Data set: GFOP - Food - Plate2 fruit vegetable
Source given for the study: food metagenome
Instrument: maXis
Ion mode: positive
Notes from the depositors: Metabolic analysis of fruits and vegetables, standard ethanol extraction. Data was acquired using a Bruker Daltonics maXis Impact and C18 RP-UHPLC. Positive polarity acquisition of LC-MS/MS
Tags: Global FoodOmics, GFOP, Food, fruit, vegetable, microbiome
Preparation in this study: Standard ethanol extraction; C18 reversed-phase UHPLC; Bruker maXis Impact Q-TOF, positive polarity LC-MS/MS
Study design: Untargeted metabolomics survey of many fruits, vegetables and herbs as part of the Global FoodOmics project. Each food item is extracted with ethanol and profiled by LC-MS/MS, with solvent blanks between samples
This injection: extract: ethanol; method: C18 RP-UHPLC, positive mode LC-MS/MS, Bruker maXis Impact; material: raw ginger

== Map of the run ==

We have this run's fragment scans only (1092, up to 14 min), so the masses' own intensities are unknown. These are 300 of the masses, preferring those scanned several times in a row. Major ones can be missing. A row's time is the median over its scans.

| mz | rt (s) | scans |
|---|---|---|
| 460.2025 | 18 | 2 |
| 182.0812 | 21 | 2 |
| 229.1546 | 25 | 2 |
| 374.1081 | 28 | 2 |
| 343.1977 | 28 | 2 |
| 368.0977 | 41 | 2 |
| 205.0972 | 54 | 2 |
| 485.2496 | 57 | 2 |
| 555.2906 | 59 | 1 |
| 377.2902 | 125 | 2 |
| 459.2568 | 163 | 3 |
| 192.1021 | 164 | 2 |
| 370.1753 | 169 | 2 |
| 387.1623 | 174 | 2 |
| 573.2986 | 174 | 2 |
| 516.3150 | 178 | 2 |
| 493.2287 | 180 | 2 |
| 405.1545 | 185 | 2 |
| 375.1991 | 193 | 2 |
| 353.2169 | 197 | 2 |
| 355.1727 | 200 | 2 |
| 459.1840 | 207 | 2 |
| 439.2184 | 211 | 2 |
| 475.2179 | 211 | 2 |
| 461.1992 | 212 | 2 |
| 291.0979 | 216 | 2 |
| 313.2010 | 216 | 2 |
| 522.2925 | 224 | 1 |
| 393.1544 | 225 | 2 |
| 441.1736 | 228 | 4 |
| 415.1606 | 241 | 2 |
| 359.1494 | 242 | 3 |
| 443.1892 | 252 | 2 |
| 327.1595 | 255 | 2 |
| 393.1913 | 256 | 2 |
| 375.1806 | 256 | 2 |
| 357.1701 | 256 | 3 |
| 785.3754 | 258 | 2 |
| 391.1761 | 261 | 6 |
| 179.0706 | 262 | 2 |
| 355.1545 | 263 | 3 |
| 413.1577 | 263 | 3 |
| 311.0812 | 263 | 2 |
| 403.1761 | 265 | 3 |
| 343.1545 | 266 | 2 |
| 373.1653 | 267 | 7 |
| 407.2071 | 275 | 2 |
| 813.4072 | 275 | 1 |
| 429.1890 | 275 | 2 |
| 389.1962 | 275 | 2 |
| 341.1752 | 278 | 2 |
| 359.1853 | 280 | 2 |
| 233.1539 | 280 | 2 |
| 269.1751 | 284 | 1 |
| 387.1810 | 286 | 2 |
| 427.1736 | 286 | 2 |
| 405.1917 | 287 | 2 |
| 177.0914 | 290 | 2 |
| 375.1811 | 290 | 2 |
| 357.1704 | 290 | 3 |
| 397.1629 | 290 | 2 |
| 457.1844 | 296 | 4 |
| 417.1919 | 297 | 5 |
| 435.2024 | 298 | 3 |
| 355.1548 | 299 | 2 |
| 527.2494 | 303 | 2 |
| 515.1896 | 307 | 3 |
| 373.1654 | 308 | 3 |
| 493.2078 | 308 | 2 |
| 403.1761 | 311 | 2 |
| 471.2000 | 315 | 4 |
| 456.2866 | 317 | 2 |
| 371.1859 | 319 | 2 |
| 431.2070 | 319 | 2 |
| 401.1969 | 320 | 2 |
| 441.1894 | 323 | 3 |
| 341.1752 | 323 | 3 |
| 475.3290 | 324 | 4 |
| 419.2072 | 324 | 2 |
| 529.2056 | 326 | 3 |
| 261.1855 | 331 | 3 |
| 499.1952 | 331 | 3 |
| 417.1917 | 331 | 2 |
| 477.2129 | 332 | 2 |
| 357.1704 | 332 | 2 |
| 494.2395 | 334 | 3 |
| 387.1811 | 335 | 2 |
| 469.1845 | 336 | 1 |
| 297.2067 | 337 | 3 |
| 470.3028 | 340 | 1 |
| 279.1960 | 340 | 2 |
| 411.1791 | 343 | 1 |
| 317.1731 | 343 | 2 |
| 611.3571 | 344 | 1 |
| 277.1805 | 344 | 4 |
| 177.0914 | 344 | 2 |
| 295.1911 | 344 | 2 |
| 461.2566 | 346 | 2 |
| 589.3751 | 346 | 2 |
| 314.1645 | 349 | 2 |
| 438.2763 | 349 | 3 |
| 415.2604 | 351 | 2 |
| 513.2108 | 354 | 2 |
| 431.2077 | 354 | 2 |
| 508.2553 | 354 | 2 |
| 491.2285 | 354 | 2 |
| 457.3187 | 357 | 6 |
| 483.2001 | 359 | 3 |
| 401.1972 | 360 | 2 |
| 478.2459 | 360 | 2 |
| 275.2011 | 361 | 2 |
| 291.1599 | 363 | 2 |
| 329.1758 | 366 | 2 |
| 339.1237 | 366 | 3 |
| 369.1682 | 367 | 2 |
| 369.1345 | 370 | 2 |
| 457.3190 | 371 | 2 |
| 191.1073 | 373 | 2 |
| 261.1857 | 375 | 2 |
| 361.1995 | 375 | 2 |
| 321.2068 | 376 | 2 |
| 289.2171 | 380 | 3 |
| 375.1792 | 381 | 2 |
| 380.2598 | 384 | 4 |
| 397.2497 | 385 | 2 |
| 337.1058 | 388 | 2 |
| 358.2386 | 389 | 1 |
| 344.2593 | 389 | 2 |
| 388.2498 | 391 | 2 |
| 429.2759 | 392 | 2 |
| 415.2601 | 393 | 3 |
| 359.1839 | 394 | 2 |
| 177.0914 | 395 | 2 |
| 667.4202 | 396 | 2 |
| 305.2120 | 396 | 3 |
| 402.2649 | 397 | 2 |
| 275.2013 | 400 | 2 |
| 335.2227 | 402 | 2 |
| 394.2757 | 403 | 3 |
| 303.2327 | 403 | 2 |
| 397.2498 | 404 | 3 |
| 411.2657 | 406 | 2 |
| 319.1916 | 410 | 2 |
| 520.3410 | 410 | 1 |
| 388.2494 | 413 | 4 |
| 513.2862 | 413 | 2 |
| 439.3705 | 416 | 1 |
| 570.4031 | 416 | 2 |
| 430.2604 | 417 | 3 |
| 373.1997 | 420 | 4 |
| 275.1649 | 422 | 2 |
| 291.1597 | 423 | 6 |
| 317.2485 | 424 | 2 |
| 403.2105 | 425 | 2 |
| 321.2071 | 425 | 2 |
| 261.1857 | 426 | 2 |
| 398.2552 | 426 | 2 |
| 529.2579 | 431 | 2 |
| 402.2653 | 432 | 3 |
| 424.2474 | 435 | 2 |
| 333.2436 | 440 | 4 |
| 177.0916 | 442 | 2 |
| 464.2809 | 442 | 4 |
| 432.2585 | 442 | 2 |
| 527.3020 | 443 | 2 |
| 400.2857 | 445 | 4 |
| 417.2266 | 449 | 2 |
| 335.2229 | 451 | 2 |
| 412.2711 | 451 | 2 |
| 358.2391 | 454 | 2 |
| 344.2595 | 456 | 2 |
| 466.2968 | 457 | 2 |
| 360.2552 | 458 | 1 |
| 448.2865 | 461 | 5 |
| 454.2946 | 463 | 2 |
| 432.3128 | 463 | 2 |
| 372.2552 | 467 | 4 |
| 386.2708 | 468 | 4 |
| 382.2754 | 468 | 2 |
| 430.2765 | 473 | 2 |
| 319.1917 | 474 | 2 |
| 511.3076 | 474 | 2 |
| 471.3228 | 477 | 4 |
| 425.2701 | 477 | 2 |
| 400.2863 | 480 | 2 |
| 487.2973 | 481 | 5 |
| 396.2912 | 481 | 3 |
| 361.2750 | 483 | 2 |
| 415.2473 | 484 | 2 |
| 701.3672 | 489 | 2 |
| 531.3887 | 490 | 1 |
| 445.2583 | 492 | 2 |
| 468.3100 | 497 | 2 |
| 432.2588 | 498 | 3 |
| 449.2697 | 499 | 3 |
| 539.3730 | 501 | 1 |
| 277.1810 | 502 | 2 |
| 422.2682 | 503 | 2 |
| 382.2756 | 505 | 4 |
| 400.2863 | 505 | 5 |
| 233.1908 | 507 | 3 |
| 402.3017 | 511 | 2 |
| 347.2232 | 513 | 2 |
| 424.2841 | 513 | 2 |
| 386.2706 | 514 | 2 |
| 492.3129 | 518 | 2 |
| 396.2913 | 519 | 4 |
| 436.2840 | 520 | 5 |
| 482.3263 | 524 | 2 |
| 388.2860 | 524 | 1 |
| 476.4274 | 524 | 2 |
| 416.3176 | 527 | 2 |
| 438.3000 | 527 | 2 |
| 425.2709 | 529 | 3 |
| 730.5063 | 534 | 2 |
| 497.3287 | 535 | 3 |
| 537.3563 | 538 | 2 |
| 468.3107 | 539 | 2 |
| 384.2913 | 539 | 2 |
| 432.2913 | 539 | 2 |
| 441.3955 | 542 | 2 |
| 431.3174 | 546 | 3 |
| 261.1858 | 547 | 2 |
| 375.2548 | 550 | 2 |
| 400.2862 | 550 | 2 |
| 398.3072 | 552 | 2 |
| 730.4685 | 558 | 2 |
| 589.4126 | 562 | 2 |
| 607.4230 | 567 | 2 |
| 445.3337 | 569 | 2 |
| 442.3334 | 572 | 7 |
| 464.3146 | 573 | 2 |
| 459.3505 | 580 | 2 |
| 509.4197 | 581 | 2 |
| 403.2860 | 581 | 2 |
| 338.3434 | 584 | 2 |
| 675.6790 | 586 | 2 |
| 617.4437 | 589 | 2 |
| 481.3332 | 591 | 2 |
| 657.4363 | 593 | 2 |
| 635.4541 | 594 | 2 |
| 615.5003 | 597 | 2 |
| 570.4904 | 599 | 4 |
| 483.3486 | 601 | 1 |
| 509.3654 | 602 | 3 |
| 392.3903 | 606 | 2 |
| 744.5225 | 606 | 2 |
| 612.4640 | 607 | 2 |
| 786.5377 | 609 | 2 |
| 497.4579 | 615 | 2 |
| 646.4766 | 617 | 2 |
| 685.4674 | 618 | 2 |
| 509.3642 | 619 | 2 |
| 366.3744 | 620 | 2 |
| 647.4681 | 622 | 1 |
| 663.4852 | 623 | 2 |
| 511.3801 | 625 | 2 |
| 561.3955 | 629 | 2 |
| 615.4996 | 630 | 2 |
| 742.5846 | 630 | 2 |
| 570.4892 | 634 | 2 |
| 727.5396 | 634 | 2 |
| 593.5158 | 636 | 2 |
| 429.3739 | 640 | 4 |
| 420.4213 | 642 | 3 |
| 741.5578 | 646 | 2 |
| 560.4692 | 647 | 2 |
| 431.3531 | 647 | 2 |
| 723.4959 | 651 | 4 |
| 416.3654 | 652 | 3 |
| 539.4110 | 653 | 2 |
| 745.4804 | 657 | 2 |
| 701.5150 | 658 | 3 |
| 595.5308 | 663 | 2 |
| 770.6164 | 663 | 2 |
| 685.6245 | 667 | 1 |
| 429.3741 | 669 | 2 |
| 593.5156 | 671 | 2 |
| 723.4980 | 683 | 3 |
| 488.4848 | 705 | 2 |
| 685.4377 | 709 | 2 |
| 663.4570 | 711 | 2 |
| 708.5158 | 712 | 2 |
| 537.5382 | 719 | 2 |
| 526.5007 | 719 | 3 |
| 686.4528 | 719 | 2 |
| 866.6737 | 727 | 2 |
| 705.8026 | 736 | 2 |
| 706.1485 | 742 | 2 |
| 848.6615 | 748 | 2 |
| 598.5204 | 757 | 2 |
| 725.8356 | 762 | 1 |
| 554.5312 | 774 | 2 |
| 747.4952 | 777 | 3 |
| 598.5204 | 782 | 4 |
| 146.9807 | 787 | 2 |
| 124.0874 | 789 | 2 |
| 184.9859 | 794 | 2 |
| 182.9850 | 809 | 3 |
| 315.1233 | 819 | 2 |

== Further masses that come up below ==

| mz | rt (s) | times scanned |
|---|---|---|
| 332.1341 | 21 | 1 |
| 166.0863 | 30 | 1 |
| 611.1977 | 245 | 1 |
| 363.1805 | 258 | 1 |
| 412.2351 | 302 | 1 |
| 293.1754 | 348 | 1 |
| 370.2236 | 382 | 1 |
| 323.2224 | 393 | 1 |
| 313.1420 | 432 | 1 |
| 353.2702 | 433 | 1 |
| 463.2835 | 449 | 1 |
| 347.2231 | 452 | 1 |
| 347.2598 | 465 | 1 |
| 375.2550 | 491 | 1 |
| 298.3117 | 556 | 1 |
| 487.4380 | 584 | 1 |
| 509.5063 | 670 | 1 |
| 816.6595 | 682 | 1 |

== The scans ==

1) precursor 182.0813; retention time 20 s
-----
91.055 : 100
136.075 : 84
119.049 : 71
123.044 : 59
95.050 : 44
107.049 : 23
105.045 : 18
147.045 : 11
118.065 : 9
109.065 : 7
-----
Putatively Tyrosine (C9H11NO3, [M+H]+): NC(Cc1ccc(O)cc1)C(=O)O A positional isomer or stereoisomer could give the same spectrum.
Fragment ions: 147.045 C9H7O2+ (H2O + NH3 lost) | 136.075 C8H10NO+ tyrosine immonium | 123.044 C7H7O2+ (C2H5NO lost) | 119.049 C8H7O+ (CH5NO2 lost) | 118.065 C8H8N+ (CH2O2 + H2O lost) | 109.065 C7H9O+ from *Cc1ccc(O)cc1 | 107.049 C7H7O+ hydroxybenzyl | 95.050 C6H7O+ from *c1ccc(O)cc1 | 91.055 C7H7+ benzyl/tropylium

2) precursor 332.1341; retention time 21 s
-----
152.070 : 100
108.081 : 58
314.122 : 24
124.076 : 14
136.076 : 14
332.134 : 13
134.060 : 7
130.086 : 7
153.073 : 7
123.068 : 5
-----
Tentatively Pyridoxine + O-Hex, Cc1ncc(COC2OC(CO)C(O)C(O)C2O)c(CO)c1O or a related isomer (C14H21NO8, [M+H]+).
Candidates for C14H21NO8 [M+H]+, with the chance of each: Pyridoxine + O-Hex, Cc1ncc(COC2OC(CO)C(O)C(O)C2O)c(CO)c1O (0.24) | Cc1ncc(COCC2OC(O)C(O)C(O)C2O)c(CO)c1O (0.06) | Cc1ncc(COC2(CO)OC(CO)C(O)C2O)c(CO)c1O (0.04) | something else (0.66)
Fragment ions: 332.134 C14H22NO8+ (precursor) | 152.070 C8H10NO2+ (C6H12O6 lost) | 136.076 C8H10NO+ (C6H12O7 lost) | 134.060 C8H8NO+ (C6H14O7 lost) | 130.086 C6H12NO2+ | 124.076 C7H10NO+ | 108.081 C7H10N+

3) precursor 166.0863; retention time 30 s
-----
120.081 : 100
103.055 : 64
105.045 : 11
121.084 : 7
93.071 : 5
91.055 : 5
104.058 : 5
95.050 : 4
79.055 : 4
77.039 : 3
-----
Level 2: Phenylalanine | C9H11NO2 | [M+H]+ | NC(Cc1ccccc1)C(=O)O No standard was run, so an isomer is possible.
Fragment ions: 120.081 C8H10N+ phenylalanine immonium | 103.055 C8H7+ (CH5NO2 lost) | 95.050 C6H7O+ (C3H5NO lost) | 93.071 C7H9+ from *Cc1ccccc1 | 91.055 C7H7+ benzyl/tropylium | 79.055 C6H7+ from *c1ccccc1

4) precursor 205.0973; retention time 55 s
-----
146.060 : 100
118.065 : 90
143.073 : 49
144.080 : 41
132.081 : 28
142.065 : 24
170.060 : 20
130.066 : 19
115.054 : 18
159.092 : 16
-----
Neutral formula C11H12N2O2 ([M+H]+); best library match Tryptophan, SMILES NC(Cc1c[nH]c2ccccc12)C(=O)O. A positional isomer or stereoisomer could give the same spectrum.
Fragment ions: 170.060 C11H8NO+ (H2O + NH3 lost) | 159.092 C10H11N2+ tryptophan immonium | 146.060 C9H8NO+ (C2H5NO lost) | 143.073 C10H9N+• | 142.065 C10H8N+ (CH5NO2 lost) | 132.081 C9H10N+ from *Cc1c[nH]c2ccccc12 | 130.066 C9H8N+ indolylmethyl (quinolinium) | 118.065 C8H8N+ from *c1c[nH]c2ccccc12 | 115.054 C9H7+ (C2H6N2O2 lost)

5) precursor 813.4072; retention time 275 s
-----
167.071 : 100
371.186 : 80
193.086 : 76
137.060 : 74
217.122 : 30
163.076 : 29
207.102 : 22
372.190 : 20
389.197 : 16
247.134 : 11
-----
[2M+H]+ of C22H30O7; best candidate, uncertain: COc1cc(CCC(O)CC(O)CCc2cc(OC)c(O)c(OC)c2)ccc1O. Another ion of the same compound would help confirm this.
Fragment ions: 389.197 C22H29O6+ | 371.186 C22H27O5+ | 247.134 C15H19O3+ | 217.122 C14H17O2+ | 207.102 C12H15O3+ | 193.086 C11H13O3+ | 167.071 C9H11O3+ | 163.076 C10H11O2+

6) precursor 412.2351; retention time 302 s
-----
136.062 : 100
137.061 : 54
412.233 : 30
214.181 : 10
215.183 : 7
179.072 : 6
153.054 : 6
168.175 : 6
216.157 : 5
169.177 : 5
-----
[M+H]+ of C22H29N5O3; best candidate, uncertain: CCCCCC(CC(=O)CCc1ccc(O)c(OC)c1)n1cnc2c(N)ncnc21.
Candidates for C22H29N5O3 [M+H]+, with the chance of each: CCCCCC(CC(=O)CCc1ccc(O)c(OC)c1)n1cnc2c(N)ncnc21 (0.63) | something else (0.37)
Fragment ions: 412.233 C22H30N5O3+ (precursor) | 214.181 C12H24NO2+ (C10H6N4O lost) | 179.072 C10H11O3+ | 168.175 C11H22N+ | 153.054 C8H9O3+ | 136.062 C5H6N5+

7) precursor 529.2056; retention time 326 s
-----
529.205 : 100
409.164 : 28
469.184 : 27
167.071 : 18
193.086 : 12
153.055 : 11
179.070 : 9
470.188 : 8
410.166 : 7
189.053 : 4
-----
Tentatively COc1cc(CCC(CC(CCc2cc(OC)c(O)c(OC)c2)OC(C)=O)OC(C)=O)cc(O)c1O or a related isomer (C26H34O10, [M+Na]+).
Candidates for C26H34O10 [M+Na]+, with the chance of each: COc1cc(CCC(CC(CCc2cc(OC)c(O)c(OC)c2)OC(C)=O)OC(C)=O)cc(O)c1O (0.40) | something else (0.60)
Fragment ions: 529.205 C26H34NaO10+ (precursor) | 469.184 C24H30NaO8+ (C2H4O2 lost) | 409.164 C22H26NaO6+ (C4H8O4 lost) | 193.086 C11H13O3+ | 189.053 C9H10NaO3+ | 179.070 C10H11O3+ | 167.071 C9H11O3+ | 153.055 C8H9O3+

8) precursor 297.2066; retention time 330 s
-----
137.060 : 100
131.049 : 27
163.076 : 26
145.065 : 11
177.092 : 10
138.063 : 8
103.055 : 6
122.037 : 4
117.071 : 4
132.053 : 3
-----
Tentatively [6]-Gingerdiol, CCCCCC(O)CC(O)CCc1ccc(O)c(OC)c1 or a related isomer (C17H28O4, [M+H]+).
Fragment ions: 163.076 C10H11O2+ | 145.065 C10H9O+ | 131.049 C9H7O+ | 103.055 C8H7+

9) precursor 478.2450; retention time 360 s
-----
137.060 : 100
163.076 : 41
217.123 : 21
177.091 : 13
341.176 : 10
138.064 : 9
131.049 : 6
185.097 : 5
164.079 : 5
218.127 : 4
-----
[M+NH4]+ of C25H32O8; best candidate, uncertain: Diacetoxy-1,7-bis-(4-hydroxy-3-methoxy-phenyl)heptane, COc1cc(CCC(CC(CCc2ccc(O)c(OC)c2)OC(C)=O)OC(C)=O)ccc1O.
Candidates for C25H32O8 [M+NH4]+, with the chance of each: Diacetoxy-1,7-bis-(4-hydroxy-3-methoxy-phenyl)heptane, COc1cc(CCC(CC(CCc2ccc(O)c(OC)c2)OC(C)=O)OC(C)=O)ccc1O (0.60) | something else (0.40)
Fragment ions: 341.176 C21H25O4+ (C4H11NO4 lost) | 217.123 C14H17O2+ | 185.097 C13H13O+ | 177.091 C11H13O2+ | 163.076 C10H11O2+ | 131.049 C9H7O+

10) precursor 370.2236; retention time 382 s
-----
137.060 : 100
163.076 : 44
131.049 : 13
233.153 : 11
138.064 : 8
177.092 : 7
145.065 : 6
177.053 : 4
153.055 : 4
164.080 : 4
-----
[M+NH4]+ of C19H28O6; best candidate, uncertain: [4]-Gingerdiol 3,5-diacetate, CCCC(CC(CCc1ccc(O)c(OC)c1)OC(C)=O)OC(C)=O. Likely class: Phenols.
Candidates for C19H28O6 [M+NH4]+, with the chance of each: [4]-Gingerdiol 3,5-diacetate, CCCC(CC(CCc1ccc(O)c(OC)c1)OC(C)=O)OC(C)=O (0.54) | CCCC(CC(CCc1ccc(OC)c(O)c1)OC(C)=O)OC(C)=O (0.13) | something else (0.33)
Fragment ions: 177.092 C11H13O2+ (C8H19NO4 lost) | 163.076 C10H11O2+ | 153.055 C8H9O3+ | 145.065 C10H9O+ | 131.049 C9H7O+

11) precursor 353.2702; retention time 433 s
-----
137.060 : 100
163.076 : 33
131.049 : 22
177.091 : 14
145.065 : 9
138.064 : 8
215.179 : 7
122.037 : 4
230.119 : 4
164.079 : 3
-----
Tentatively 1-(4-hydroxy-3-methoxyphenyl)tetradecane-3,5-diol, CCCCCCCCCC(O)CC(O)CCc1ccc(O)c(OC)c1 or a related isomer (C21H36O4, [M+H]+).
Candidates for C21H36O4 [M+H]+, with the chance of each: 1-(4-hydroxy-3-methoxyphenyl)tetradecane-3,5-diol, CCCCCCCCCC(O)CC(O)CCc1ccc(O)c(OC)c1 (0.10) | 1-(3-hydroxy-4-methoxyphenyl)tetradecane-3,5-diol, CCCCCCCCCC(O)CC(O)CCc1ccc(OC)c(O)c1 (0.03) | something else (0.87)
Fragment ions: 177.091 C11H13O2+ | 163.076 C10H11O2+ | 145.065 C10H9O+ | 131.049 C9H7O+

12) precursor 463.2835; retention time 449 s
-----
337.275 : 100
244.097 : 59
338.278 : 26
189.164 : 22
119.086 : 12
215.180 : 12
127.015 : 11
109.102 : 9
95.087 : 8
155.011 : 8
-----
Tentatively CCCCCC=CCC=CCCCCCCCC(=O)OCC(O)COP(=O)(O)OCC or a related isomer (C23H43O7P, [M+H]+). Likely class: Glycerophospholipids.
Fragment ions: 337.275 C21H37O3+ (C2H7O4P lost) | 215.180 C16H23+ | 189.164 C14H21+ | 155.011 C3H8O5P+ | 127.015 C2H8O4P+ | 119.086 C9H11+ | 109.102 C8H13+

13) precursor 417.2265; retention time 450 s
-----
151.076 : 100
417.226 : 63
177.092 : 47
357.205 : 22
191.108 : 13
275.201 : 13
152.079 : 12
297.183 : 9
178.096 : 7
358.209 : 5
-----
[M+Na]+ of C22H34O6; probably CCCCCC(CC(CCc1ccc(OC)c(OC)c1)OC(C)=O)OC(C)=O or a near isomer.
Fragment ions: 417.226 C22H34NaO6+ (precursor) | 357.205 C20H30NaO4+ (C2H4O2 lost) | 297.183 C18H26NaO2+ (C4H8O4 lost) | 275.201 C18H27O2+ (C4H7NaO4 lost) | 191.108 C12H15O2+ | 177.092 C11H13O2+ | 151.076 C9H11O2+

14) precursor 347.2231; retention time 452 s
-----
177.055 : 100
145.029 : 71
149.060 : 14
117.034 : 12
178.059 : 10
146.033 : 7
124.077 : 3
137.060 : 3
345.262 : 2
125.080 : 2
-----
Tentatively CCCCCCCCCC(=O)C=C(O)C=Cc1ccc(O)c(OC)c1 or a related isomer (C21H30O4, [M+H]+).
Candidates for C21H30O4 [M+H]+, with the chance of each: CCCCCCCCCC(=O)C=C(O)C=Cc1ccc(O)c(OC)c1 (0.42) | something else (0.58)
Fragment ions: 177.055 C10H9O3+ (C11H22O lost) | 149.060 C9H9O2+ (C12H22O2 lost) | 145.029 C9H5O2+ | 117.034 C8H5O+

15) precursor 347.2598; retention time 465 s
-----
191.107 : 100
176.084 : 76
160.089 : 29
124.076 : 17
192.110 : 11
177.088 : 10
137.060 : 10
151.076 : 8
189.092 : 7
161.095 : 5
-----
Tentatively Methyl-10-gingerol, CCCCCCCCCC(O)CC(=O)CCc1ccc(OC)c(OC)c1 or a related isomer (C22H36O4, [M+H-H2O]+).
Candidates, with the chance of each: Methyl-10-gingerol, CCCCCCCCCC(O)CC(=O)CCc1ccc(OC)c(OC)c1 as [M+H-H2O]+ (0.40) | 1-(3,4-dimethoxyphenyl)tetradec-4-en-6-one, CCCCCCCCC(=O)C=CCCCc1ccc(OC)c(OC)c1 as [M+H]+ (0.03) | something else (0.57)
Fragment ions: 191.107 C12H15O2+ (C10H20O lost) | 189.092 C12H13O2+ (C10H22O lost) | 176.084 C11H12O2+• | 160.089 C11H12O+• | 151.076 C9H11O2+ (C13H24O lost)

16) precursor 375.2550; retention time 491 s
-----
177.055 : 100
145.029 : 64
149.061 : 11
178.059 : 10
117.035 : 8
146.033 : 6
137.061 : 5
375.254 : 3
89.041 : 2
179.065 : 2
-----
Tentatively CCCCCCCCCCCC(=O)C=C(O)C=Cc1ccc(O)c(OC)c1 or a related isomer (C23H34O4, [M+H]+).
Candidates for C23H34O4 [M+H]+, with the chance of each: CCCCCCCCCCCC(=O)C=C(O)C=Cc1ccc(O)c(OC)c1 (0.39) | something else (0.61)
Fragment ions: 375.254 C23H35O4+ (precursor) | 177.055 C10H9O3+ (C13H26O lost) | 149.061 C9H9O2+ | 145.029 C9H5O2+ | 117.035 C8H5O+

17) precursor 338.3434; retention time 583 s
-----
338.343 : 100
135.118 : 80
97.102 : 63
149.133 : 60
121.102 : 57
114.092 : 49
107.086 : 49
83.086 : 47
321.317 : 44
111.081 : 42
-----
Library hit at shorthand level: FA 22:1 amide | C22H43NO | [M+H]+. Double-bond position and branching are not determined.
Fragment ions: 338.343 C22H44NO+ (precursor) | 321.317 C22H41O+ (NH3 lost) | 149.133 C11H17+ | 135.118 C10H15+ | 121.102 C9H13+ | 114.092 C6H12NO+ | 111.081 C7H11O+ | 107.086 C8H11+ | 97.102 C7H13+ | 83.086 C6H11+

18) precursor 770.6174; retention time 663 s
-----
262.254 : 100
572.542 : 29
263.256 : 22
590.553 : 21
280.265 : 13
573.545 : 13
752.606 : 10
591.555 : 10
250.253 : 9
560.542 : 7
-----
Lipid HexCer 38:2;O3 (C44H83NO9, [M+H]+); chains and positions are not fixed.
Fragment ions: 752.606 C44H82NO8+ (H2O lost) | 590.553 C38H72NO3+ (C6H12O6 lost) | 572.542 C38H70NO2+ (C6H14O7 lost) | 560.542 C37H70NO2+ | 280.265 C18H34NO+ | 262.254 C18H32N+ | 250.253 C17H32N+

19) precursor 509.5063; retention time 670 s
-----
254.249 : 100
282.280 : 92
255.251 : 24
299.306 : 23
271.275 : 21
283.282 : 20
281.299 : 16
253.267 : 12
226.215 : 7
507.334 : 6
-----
Tentatively N-[2-(tetradecanoylamino)ethyl]hexadecanamide, CCCCCCCCCCCCCCCC(=O)NCCNC(=O)CCCCCCCCCCCCC or a related isomer (C32H64N2O2, [M+H]+).
Fragment ions: 299.306 C18H39N2O+ | 282.280 C18H36NO+ | 271.275 C16H35N2O+ | 254.249 C16H32NO+

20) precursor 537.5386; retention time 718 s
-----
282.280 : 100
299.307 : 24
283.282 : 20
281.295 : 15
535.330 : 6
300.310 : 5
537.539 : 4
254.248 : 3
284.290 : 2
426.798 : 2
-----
Tentatively N-[2-(hexadecanoylamino)ethyl]hexadecanamide, CCCCCCCCCCCCCCCC(=O)NCCNC(=O)CCCCCCCCCCCCCCC or a related isomer (C34H68N2O2, [M+H]+).
Fragment ions: 537.539 C34H69N2O2+ (precursor) | 299.307 C18H39N2O+ | 282.280 C18H36NO+ | 281.295 C18H37N2+

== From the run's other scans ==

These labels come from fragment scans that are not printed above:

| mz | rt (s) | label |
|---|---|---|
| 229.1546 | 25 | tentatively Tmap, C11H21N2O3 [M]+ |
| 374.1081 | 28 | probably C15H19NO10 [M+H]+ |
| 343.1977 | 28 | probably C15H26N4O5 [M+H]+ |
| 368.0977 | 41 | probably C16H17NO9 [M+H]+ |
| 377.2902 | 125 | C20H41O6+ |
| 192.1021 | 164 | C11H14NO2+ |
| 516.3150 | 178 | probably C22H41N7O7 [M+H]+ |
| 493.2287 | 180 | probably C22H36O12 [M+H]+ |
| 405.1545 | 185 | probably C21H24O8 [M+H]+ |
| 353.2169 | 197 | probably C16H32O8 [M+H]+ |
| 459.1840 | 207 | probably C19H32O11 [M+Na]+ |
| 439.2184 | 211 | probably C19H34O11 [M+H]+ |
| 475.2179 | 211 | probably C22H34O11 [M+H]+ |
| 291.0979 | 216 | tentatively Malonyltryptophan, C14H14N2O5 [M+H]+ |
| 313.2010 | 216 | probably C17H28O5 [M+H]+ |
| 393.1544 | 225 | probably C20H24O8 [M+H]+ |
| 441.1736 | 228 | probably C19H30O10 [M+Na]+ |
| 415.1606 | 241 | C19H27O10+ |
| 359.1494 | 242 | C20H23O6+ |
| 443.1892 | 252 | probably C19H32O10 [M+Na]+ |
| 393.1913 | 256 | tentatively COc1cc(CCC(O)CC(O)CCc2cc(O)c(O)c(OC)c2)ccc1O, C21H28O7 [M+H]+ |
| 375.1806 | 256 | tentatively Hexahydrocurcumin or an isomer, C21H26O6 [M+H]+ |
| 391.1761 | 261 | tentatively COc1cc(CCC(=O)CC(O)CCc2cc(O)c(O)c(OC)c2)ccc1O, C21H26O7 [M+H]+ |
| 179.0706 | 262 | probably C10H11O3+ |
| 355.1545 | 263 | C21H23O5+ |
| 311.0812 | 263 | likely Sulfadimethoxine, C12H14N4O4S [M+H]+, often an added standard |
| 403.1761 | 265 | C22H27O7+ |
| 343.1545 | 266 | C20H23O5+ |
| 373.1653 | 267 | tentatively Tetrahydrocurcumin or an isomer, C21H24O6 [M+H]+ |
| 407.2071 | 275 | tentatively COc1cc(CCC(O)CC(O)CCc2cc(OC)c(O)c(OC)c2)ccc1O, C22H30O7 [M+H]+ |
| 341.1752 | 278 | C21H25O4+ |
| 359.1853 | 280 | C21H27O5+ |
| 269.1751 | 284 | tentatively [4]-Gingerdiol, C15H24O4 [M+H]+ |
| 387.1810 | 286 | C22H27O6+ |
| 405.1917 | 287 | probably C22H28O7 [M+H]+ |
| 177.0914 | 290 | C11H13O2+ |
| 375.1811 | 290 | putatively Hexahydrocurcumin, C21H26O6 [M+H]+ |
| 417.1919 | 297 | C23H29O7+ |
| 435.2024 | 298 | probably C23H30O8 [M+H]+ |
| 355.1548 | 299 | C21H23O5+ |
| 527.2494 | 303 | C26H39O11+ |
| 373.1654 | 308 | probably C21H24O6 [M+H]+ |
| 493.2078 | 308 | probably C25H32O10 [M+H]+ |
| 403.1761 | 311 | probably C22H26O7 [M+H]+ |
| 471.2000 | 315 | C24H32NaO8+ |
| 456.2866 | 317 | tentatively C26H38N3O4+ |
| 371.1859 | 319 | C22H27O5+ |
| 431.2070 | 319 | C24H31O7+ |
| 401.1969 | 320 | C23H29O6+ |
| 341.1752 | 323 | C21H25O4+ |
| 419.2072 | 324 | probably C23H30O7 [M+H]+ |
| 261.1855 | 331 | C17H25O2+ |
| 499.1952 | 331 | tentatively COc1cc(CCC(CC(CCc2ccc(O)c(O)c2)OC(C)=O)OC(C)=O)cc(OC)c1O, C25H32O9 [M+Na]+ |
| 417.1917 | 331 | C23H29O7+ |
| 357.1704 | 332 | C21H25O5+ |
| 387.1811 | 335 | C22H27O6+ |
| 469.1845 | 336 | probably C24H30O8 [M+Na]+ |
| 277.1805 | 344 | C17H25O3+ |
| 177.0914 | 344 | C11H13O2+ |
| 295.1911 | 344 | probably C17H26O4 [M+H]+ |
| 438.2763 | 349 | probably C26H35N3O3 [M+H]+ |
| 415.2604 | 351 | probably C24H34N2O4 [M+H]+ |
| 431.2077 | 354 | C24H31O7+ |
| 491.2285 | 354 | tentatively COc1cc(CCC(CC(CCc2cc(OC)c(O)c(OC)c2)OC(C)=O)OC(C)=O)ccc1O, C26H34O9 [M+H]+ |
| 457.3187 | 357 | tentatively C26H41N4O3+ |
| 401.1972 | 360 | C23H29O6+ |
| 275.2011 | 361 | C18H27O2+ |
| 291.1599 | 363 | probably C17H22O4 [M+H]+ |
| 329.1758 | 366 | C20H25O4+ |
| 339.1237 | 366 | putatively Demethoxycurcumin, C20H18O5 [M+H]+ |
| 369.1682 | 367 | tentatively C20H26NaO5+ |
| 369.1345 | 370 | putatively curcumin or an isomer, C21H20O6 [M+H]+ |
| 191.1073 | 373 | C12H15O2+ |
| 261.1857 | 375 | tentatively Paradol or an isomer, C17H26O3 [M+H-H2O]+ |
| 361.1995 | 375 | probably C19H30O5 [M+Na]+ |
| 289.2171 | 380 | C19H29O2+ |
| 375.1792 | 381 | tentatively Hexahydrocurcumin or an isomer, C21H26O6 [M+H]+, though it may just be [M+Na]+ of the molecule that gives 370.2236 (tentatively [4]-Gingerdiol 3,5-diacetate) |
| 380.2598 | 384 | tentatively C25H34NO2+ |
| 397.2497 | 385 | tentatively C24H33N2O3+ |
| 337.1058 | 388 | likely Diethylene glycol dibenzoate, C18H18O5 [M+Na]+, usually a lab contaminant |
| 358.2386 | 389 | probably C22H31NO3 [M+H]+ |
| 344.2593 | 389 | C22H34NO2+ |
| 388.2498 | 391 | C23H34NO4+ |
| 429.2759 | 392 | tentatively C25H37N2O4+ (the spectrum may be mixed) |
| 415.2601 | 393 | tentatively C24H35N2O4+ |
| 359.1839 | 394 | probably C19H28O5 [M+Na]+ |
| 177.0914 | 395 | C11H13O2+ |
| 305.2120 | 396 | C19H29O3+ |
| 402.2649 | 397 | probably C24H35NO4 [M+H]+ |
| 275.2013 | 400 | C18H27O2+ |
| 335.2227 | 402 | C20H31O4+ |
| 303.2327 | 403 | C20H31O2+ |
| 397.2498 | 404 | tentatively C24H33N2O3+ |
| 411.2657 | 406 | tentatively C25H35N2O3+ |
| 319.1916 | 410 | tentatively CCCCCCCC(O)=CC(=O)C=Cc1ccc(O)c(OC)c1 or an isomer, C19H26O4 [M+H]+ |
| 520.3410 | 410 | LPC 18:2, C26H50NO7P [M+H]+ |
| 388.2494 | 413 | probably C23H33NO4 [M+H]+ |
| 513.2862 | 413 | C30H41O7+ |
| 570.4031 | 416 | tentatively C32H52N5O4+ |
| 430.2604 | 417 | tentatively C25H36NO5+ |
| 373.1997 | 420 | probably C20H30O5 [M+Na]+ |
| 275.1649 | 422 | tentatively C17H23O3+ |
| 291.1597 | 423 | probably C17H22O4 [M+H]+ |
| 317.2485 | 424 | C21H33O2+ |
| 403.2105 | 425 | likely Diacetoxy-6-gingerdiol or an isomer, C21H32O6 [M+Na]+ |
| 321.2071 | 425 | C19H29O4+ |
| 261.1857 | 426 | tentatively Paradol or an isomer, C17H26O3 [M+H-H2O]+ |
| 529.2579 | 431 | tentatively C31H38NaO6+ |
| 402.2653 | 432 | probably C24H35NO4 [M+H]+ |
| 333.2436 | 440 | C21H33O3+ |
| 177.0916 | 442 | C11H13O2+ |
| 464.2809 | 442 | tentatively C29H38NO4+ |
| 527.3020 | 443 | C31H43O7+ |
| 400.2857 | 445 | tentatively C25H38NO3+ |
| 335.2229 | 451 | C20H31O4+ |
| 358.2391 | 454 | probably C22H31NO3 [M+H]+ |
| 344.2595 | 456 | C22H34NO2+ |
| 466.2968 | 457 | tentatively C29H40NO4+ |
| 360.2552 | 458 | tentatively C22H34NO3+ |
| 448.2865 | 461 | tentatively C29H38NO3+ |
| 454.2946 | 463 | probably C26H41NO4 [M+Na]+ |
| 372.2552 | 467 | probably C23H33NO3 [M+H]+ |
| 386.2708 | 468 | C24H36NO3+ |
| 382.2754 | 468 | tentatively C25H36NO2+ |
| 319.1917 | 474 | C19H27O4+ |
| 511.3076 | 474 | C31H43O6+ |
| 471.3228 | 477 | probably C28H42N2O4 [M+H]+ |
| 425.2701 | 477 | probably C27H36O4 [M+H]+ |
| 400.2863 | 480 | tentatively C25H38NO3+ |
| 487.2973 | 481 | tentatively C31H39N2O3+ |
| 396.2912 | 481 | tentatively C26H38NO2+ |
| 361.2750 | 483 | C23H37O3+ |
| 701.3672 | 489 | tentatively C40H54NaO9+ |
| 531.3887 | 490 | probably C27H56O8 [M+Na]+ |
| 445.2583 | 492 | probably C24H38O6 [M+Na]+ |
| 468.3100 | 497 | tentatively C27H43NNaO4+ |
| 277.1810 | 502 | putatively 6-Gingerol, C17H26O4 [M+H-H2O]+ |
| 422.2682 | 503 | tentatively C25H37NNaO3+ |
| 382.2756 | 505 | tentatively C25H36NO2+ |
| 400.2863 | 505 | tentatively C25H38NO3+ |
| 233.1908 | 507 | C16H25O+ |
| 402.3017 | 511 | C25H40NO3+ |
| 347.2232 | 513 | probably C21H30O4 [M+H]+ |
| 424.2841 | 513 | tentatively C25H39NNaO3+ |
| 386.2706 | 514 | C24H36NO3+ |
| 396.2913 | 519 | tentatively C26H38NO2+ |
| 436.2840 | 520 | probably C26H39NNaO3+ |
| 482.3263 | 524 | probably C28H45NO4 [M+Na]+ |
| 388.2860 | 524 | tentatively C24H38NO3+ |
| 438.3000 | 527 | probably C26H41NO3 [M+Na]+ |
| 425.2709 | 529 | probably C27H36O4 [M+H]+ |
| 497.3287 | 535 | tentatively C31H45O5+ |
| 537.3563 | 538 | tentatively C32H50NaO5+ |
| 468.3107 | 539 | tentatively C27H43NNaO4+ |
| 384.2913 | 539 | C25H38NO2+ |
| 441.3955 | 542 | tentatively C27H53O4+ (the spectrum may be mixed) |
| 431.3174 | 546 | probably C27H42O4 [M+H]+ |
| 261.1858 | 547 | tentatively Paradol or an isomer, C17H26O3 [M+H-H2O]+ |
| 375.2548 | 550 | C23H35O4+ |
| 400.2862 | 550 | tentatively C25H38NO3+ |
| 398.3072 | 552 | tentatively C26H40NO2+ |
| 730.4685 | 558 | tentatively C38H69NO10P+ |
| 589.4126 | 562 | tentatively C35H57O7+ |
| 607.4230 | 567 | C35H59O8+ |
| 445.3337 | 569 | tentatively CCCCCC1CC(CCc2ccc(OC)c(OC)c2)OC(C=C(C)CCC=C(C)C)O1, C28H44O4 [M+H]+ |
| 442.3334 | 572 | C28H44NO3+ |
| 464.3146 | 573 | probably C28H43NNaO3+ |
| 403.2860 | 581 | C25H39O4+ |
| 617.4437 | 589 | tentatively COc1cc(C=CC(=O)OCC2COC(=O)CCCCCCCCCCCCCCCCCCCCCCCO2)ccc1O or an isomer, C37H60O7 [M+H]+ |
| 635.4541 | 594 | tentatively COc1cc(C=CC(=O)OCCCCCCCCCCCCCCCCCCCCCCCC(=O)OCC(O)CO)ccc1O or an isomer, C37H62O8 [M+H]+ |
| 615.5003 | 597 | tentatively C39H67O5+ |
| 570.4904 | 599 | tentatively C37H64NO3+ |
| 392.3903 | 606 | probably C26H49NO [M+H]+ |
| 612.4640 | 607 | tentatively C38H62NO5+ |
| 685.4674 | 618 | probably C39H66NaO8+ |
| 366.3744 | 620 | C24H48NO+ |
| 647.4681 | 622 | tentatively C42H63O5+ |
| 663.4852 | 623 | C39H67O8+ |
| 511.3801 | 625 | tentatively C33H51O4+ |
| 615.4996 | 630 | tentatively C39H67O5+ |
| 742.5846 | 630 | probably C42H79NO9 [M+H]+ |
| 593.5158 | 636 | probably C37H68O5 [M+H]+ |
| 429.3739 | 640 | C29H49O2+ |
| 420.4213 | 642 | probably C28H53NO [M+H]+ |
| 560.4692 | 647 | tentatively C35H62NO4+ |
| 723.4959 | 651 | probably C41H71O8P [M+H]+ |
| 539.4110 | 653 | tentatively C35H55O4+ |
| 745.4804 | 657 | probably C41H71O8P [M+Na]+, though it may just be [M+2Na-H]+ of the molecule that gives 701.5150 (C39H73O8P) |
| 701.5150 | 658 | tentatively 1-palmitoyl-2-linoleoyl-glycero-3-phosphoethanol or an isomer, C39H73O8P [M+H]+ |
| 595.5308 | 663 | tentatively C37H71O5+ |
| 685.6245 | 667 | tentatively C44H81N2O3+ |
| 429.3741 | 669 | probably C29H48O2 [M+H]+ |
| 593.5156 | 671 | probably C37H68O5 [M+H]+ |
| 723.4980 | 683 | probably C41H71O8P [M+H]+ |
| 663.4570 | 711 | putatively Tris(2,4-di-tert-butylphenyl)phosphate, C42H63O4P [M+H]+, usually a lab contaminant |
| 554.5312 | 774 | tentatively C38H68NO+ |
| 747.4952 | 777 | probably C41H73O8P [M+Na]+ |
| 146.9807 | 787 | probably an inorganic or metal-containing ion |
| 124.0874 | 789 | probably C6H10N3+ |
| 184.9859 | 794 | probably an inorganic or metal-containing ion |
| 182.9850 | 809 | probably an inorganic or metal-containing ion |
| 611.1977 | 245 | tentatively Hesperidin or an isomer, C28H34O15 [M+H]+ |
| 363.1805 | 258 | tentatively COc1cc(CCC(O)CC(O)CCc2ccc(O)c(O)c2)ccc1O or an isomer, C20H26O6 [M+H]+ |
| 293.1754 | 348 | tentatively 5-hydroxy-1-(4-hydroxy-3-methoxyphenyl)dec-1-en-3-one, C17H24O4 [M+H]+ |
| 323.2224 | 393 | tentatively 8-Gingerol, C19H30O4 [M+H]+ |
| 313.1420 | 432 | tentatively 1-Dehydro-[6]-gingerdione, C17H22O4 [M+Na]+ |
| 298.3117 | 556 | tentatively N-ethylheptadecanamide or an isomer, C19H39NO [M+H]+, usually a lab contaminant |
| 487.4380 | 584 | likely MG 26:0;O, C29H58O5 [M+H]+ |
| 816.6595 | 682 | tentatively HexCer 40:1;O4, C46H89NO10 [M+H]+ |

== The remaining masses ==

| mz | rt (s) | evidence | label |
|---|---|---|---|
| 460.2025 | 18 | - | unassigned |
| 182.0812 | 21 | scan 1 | putatively Tyrosine, C9H11NO3 [M+H]+ |
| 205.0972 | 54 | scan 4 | putatively Tryptophan, C11H12N2O2 [M+H]+ |
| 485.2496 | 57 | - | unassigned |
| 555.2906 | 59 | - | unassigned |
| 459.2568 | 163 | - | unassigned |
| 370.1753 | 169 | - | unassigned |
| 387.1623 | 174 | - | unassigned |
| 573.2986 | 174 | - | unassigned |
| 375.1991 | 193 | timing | probably [M+Na]+ of the molecule that gives 353.2169 (C16H32O8) |
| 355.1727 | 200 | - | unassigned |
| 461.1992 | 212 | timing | probably [M+Na]+ of the molecule that gives 439.2184 (C19H34O11) |
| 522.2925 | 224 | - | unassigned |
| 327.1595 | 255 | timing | probably [M+H-2H2O]+ of the molecule that gives 363.1805 (tentatively COc1cc(CCC(O)CC(O)CCc2ccc(O)c(O)c2)ccc1O or an isomer) |
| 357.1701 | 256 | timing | probably [M+H-H2O]+ of the molecule that gives 375.1806 (tentatively Hexahydrocurcumin or an isomer) |
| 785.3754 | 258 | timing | probably [2M+H]+ of the molecule that gives 393.1913 (tentatively COc1cc(CCC(O)CC(O)CCc2cc(O)c(O)c(OC)c2)ccc1O) |
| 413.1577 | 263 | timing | probably [M+Na]+ of the molecule that gives 391.1761 (C21H26O7) |
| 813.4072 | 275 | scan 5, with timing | probably [2M+H]+ of the molecule that gives 407.2071 (C22H30O7) |
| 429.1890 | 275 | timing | probably [M+Na]+ of the molecule that gives 407.2071 (C22H30O7) |
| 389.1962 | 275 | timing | probably [M+H-H2O]+ of the molecule that gives 407.2071 (C22H30O7) |
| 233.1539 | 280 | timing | probably [M+H-2H2O]+ of the molecule that gives 269.1751 (tentatively [4]-Gingerdiol) |
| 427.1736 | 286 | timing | probably [M+Na]+ of the molecule that gives 405.1917 (C22H28O7) |
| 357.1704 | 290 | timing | probably [M+H-H2O]+ of the molecule that gives 375.1811 (putatively Hexahydrocurcumin) |
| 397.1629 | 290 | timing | probably [M+Na]+ of the molecule that gives 375.1811 (putatively Hexahydrocurcumin) |
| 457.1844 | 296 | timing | probably [M+Na]+ of the molecule that gives 435.2024 (C23H30O8) |
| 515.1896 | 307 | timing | probably [M+Na]+ of the molecule that gives 493.2078 (C25H32O10) |
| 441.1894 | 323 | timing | probably [M+Na]+ of the molecule that gives 419.2072 (C23H30O7) |
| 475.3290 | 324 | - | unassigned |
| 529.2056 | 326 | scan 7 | tentatively COc1cc(CCC(CC(CCc2cc(OC)c(O)c(OC)c2)OC(C)=O)OC(C)=O)cc(O)c1O or an isomer, C26H34O10 [M+Na]+ |
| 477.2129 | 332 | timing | probably [M+H]+ of the molecule that gives 499.1952 (C25H32O9) |
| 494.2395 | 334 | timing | probably [M+NH4]+ of the molecule that gives 499.1952 (C25H32O9) |
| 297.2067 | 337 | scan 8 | tentatively [6]-Gingerdiol or an isomer, C17H28O4 [M+H]+ |
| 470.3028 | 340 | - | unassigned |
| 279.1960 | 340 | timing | probably [M+H-H2O]+ of the molecule that gives 297.2067 (tentatively [6]-Gingerdiol or an isomer) |
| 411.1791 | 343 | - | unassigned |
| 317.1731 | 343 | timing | probably [M+Na]+ of the molecule that gives 295.1911 (C17H26O4) |
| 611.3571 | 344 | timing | probably [2M+Na]+ of the molecule that gives 295.1911 (C17H26O4) |
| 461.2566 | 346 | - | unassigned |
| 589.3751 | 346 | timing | probably [2M+H]+ of the molecule that gives 295.1911 (C17H26O4) |
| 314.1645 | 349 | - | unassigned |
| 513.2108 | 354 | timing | probably [M+Na]+ of the molecule that gives 491.2285 (C26H34O9) |
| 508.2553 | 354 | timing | probably [M+NH4]+ of the molecule that gives 491.2285 (C26H34O9) |
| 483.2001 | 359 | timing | probably [M+Na]+ of the molecule that gives 478.2459 (C25H32O8) |
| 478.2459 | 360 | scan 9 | tentatively Diacetoxy-1,7-bis-(4-hydroxy-3-methoxy-phenyl)heptane, C25H32O8 [M+NH4]+ |
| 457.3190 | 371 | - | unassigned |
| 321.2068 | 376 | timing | probably [M+H-H2O]+ of the molecule that gives 361.1995 (C19H30O5) |
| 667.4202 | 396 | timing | probably [2M+Na]+ of the molecule that gives 323.2224 (tentatively 8-Gingerol) |
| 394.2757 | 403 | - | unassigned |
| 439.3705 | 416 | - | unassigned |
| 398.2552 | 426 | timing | probably [M+NH4]+ of the molecule that gives 403.2105 (likely Diacetoxy-6-gingerdiol or an isomer) |
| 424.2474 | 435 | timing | probably [M+Na]+ of the molecule that gives 402.2653 (C24H35NO4) |
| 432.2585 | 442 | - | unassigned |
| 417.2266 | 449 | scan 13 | likely CCCCCC(CC(CCc1ccc(OC)c(OC)c1)OC(C)=O)OC(C)=O or an isomer, C22H34O6 [M+Na]+ |
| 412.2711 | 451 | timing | probably [M+NH4]+ of the molecule that gives 417.2266 (likely CCCCCC(CC(CCc1ccc(OC)c(OC)c1)OC(C)=O)OC(C)=O or an isomer) |
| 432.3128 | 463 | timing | probably [M+H]+ of the molecule that gives 454.2946 (C26H41NO4) |
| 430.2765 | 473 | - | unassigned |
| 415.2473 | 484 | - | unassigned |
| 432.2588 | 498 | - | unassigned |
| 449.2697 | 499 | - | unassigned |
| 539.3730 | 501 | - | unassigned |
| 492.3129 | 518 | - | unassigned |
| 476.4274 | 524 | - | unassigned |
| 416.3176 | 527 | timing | probably [M+H]+ of the molecule that gives 438.3000 (C26H41NO3) |
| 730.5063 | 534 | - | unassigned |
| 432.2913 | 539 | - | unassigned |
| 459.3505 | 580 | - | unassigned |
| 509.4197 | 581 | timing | probably [M+Na]+ of the molecule that gives 487.4380 (likely MG 26:0;O) |
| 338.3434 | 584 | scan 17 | putatively FA 22:1 amide, C22H43NO [M+H]+, usually a lab contaminant |
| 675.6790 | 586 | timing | probably [2M+H]+ of the molecule that gives 338.3434 (putatively FA 22:1 amide), usually a lab contaminant |
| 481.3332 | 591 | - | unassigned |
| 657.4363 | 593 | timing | probably [M+Na]+ of the molecule that gives 635.4541 (C37H62O8) |
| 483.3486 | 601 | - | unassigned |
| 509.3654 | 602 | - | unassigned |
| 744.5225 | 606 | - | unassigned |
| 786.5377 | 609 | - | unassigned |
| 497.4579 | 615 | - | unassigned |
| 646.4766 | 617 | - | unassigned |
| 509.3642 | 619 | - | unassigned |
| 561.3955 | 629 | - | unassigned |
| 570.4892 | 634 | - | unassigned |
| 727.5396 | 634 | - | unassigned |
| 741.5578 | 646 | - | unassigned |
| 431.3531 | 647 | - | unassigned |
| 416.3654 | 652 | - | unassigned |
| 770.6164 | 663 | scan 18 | HexCer 38:2;O3, C44H83NO9 [M+H]+ |
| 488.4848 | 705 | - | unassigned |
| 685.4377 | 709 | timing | probably [M+Na]+ of the molecule that gives 663.4570 (putatively Tris(2,4-di-tert-butylphenyl)phosphate), usually a lab contaminant |
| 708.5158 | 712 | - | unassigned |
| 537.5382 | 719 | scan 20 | tentatively N-[2-(hexadecanoylamino)ethyl]hexadecanamide or an isomer, C34H68N2O2 [M+H]+, usually a lab contaminant |
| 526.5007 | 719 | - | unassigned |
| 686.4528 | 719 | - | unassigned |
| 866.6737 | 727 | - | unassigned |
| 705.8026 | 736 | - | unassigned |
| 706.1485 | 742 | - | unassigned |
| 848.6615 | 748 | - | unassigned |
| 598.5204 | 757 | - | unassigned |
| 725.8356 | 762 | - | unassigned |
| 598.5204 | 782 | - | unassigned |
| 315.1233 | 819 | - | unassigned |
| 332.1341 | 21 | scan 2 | tentatively Pyridoxine + O-Hex or an isomer, C14H21NO8 [M+H]+ |
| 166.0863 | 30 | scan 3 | putatively Phenylalanine, C9H11NO2 [M+H]+ |
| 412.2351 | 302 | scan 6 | tentatively CCCCCC(CC(=O)CCc1ccc(O)c(OC)c1)n1cnc2c(N)ncnc21, C22H29N5O3 [M+H]+ |
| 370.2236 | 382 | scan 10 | tentatively [4]-Gingerdiol 3,5-diacetate, C19H28O6 [M+NH4]+ |
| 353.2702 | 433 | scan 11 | tentatively 1-(4-hydroxy-3-methoxyphenyl)tetradecane-3,5-diol or an isomer, C21H36O4 [M+H]+ |
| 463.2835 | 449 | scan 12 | tentatively CCCCCC=CCC=CCCCCCCCC(=O)OCC(O)COP(=O)(O)OCC or an isomer, C23H43O7P [M+H]+ |
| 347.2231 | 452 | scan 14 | tentatively CCCCCCCCCC(=O)C=C(O)C=Cc1ccc(O)c(OC)c1 or an isomer, C21H30O4 [M+H]+ |
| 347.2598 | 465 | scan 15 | tentatively Methyl-10-gingerol or an isomer, C22H36O4 [M+H-H2O]+ |
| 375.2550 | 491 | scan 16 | tentatively CCCCCCCCCCCC(=O)C=C(O)C=Cc1ccc(O)c(OC)c1 or an isomer, C23H34O4 [M+H]+ |
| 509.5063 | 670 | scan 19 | tentatively N-[2-(tetradecanoylamino)ethyl]hexadecanamide or an isomer, C32H64N2O2 [M+H]+, usually a lab contaminant |

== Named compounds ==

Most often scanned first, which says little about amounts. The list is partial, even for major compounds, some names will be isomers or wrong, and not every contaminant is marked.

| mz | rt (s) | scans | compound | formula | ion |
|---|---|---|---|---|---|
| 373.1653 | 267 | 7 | tentatively Tetrahydrocurcumin or an isomer | C21H24O6 | [M+H]+ |
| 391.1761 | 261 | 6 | tentatively COc1cc(CCC(=O)CC(O)CCc2cc(O)c(O)c(OC)c2)ccc1O | C21H26O7 | [M+H]+ |
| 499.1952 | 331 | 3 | tentatively COc1cc(CCC(CC(CCc2ccc(O)c(O)c2)OC(C)=O)OC(C)=O)cc(OC)c1O | C25H32O9 | [M+Na]+ |
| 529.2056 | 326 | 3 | tentatively COc1cc(CCC(CC(CCc2cc(OC)c(O)c(OC)c2)OC(C)=O)OC(C)=O)cc(O)c1O or an isomer | C26H34O10 | [M+Na]+ |
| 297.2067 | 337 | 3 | tentatively [6]-Gingerdiol or an isomer | C17H28O4 | [M+H]+ |
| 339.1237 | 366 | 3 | putatively Demethoxycurcumin | C20H18O5 | [M+H]+ |
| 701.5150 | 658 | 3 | tentatively 1-palmitoyl-2-linoleoyl-glycero-3-phosphoethanol or an isomer | C39H73O8P | [M+H]+ |
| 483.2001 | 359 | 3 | tentatively Diacetoxy-1,7-bis-(4-hydroxy-3-methoxy-phenyl)heptane | C25H32O8 | probably [M+Na]+ |
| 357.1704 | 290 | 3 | putatively Hexahydrocurcumin | C21H26O6 | probably [M+H-H2O]+ |
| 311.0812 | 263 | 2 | likely Sulfadimethoxine, often an added standard | C12H14N4O4S | [M+H]+ |
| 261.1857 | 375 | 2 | tentatively Paradol or an isomer | C17H26O3 | [M+H-H2O]+ |
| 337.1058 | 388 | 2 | likely Diethylene glycol dibenzoate, usually a lab contaminant | C18H18O5 | [M+Na]+ |
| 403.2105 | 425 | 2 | likely Diacetoxy-6-gingerdiol or an isomer | C21H32O6 | [M+Na]+ |
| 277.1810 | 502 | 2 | putatively 6-Gingerol | C17H26O4 | [M+H-H2O]+ |
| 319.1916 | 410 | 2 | tentatively CCCCCCCC(O)=CC(=O)C=Cc1ccc(O)c(OC)c1 or an isomer | C19H26O4 | [M+H]+ |
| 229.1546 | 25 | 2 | tentatively Tmap | C11H21N2O3 | [M]+ |
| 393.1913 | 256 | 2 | tentatively COc1cc(CCC(O)CC(O)CCc2cc(O)c(O)c(OC)c2)ccc1O | C21H28O7 | [M+H]+ |
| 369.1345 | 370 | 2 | putatively curcumin or an isomer | C21H20O6 | [M+H]+ |
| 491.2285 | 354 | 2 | tentatively COc1cc(CCC(CC(CCc2cc(OC)c(O)c(OC)c2)OC(C)=O)OC(C)=O)ccc1O | C26H34O9 | [M+H]+ |
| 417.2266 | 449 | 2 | likely CCCCCC(CC(CCc1ccc(OC)c(OC)c1)OC(C)=O)OC(C)=O or an isomer | C22H34O6 | [M+Na]+ |
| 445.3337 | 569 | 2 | tentatively CCCCCC1CC(CCc2ccc(OC)c(OC)c2)OC(C=C(C)CCC=C(C)C)O1 | C28H44O4 | [M+H]+ |
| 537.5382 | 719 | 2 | tentatively N-[2-(hexadecanoylamino)ethyl]hexadecanamide or an isomer, usually a lab contaminant | C34H68N2O2 | [M+H]+ |
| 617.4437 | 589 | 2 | tentatively COc1cc(C=CC(=O)OCC2COC(=O)CCCCCCCCCCCCCCCCCCCCCCCO2)ccc1O or an isomer | C37H60O7 | [M+H]+ |
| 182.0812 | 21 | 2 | putatively Tyrosine | C9H11NO3 | [M+H]+ |
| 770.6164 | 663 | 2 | HexCer 38:2;O3 | C44H83NO9 | [M+H]+ |
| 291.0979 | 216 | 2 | tentatively Malonyltryptophan | C14H14N2O5 | [M+H]+ |
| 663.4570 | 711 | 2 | putatively Tris(2,4-di-tert-butylphenyl)phosphate, usually a lab contaminant | C42H63O4P | [M+H]+ |
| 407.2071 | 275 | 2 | tentatively COc1cc(CCC(O)CC(O)CCc2cc(OC)c(O)c(OC)c2)ccc1O | C22H30O7 | [M+H]+ |
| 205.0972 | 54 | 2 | putatively Tryptophan | C11H12N2O2 | [M+H]+ |
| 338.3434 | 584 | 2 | putatively FA 22:1 amide, usually a lab contaminant | C22H43NO | [M+H]+ |
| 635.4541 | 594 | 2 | tentatively COc1cc(C=CC(=O)OCCCCCCCCCCCCCCCCCCCCCCCC(=O)OCC(O)CO)ccc1O or an isomer | C37H62O8 | [M+H]+ |
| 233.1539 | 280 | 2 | tentatively [4]-Gingerdiol | C15H24O4 | probably [M+H-2H2O]+ |
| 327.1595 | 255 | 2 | tentatively COc1cc(CCC(O)CC(O)CCc2ccc(O)c(O)c2)ccc1O or an isomer | C20H26O6 | probably [M+H-2H2O]+ |
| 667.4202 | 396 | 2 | tentatively 8-Gingerol | C19H30O4 | probably [2M+Na]+ |
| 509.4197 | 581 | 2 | likely MG 26:0;O | C29H58O5 | probably [M+Na]+ |
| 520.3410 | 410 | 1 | LPC 18:2 | C26H50NO7P | [M+H]+ |
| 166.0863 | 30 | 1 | putatively Phenylalanine | C9H11NO2 | [M+H]+ |
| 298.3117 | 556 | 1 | tentatively N-ethylheptadecanamide or an isomer, usually a lab contaminant | C19H39NO | [M+H]+ |
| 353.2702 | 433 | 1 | tentatively 1-(4-hydroxy-3-methoxyphenyl)tetradecane-3,5-diol or an isomer | C21H36O4 | [M+H]+ |
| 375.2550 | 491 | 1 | tentatively CCCCCCCCCCCC(=O)C=C(O)C=Cc1ccc(O)c(OC)c1 or an isomer | C23H34O4 | [M+H]+ |
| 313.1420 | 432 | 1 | tentatively 1-Dehydro-[6]-gingerdione | C17H22O4 | [M+Na]+ |
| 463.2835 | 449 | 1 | tentatively CCCCCC=CCC=CCCCCCCCC(=O)OCC(O)COP(=O)(O)OCC or an isomer | C23H43O7P | [M+H]+ |
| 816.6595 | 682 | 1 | tentatively HexCer 40:1;O4 | C46H89NO10 | [M+H]+ |
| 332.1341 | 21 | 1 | tentatively Pyridoxine + O-Hex or an isomer | C14H21NO8 | [M+H]+ |
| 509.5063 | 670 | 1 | tentatively N-[2-(tetradecanoylamino)ethyl]hexadecanamide or an isomer, usually a lab contaminant | C32H64N2O2 | [M+H]+ |
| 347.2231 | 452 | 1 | tentatively CCCCCCCCCC(=O)C=C(O)C=Cc1ccc(O)c(OC)c1 or an isomer | C21H30O4 | [M+H]+ |
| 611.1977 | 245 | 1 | tentatively Hesperidin or an isomer | C28H34O15 | [M+H]+ |
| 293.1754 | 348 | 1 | tentatively 5-hydroxy-1-(4-hydroxy-3-methoxyphenyl)dec-1-en-3-one | C17H24O4 | [M+H]+ |
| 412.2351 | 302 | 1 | tentatively CCCCCC(CC(=O)CCc1ccc(O)c(OC)c1)n1cnc2c(N)ncnc21 | C22H29N5O3 | [M+H]+ |
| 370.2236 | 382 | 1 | tentatively [4]-Gingerdiol 3,5-diacetate | C19H28O6 | [M+NH4]+ |
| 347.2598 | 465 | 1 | tentatively Methyl-10-gingerol or an isomer | C22H36O4 | [M+H-H2O]+ |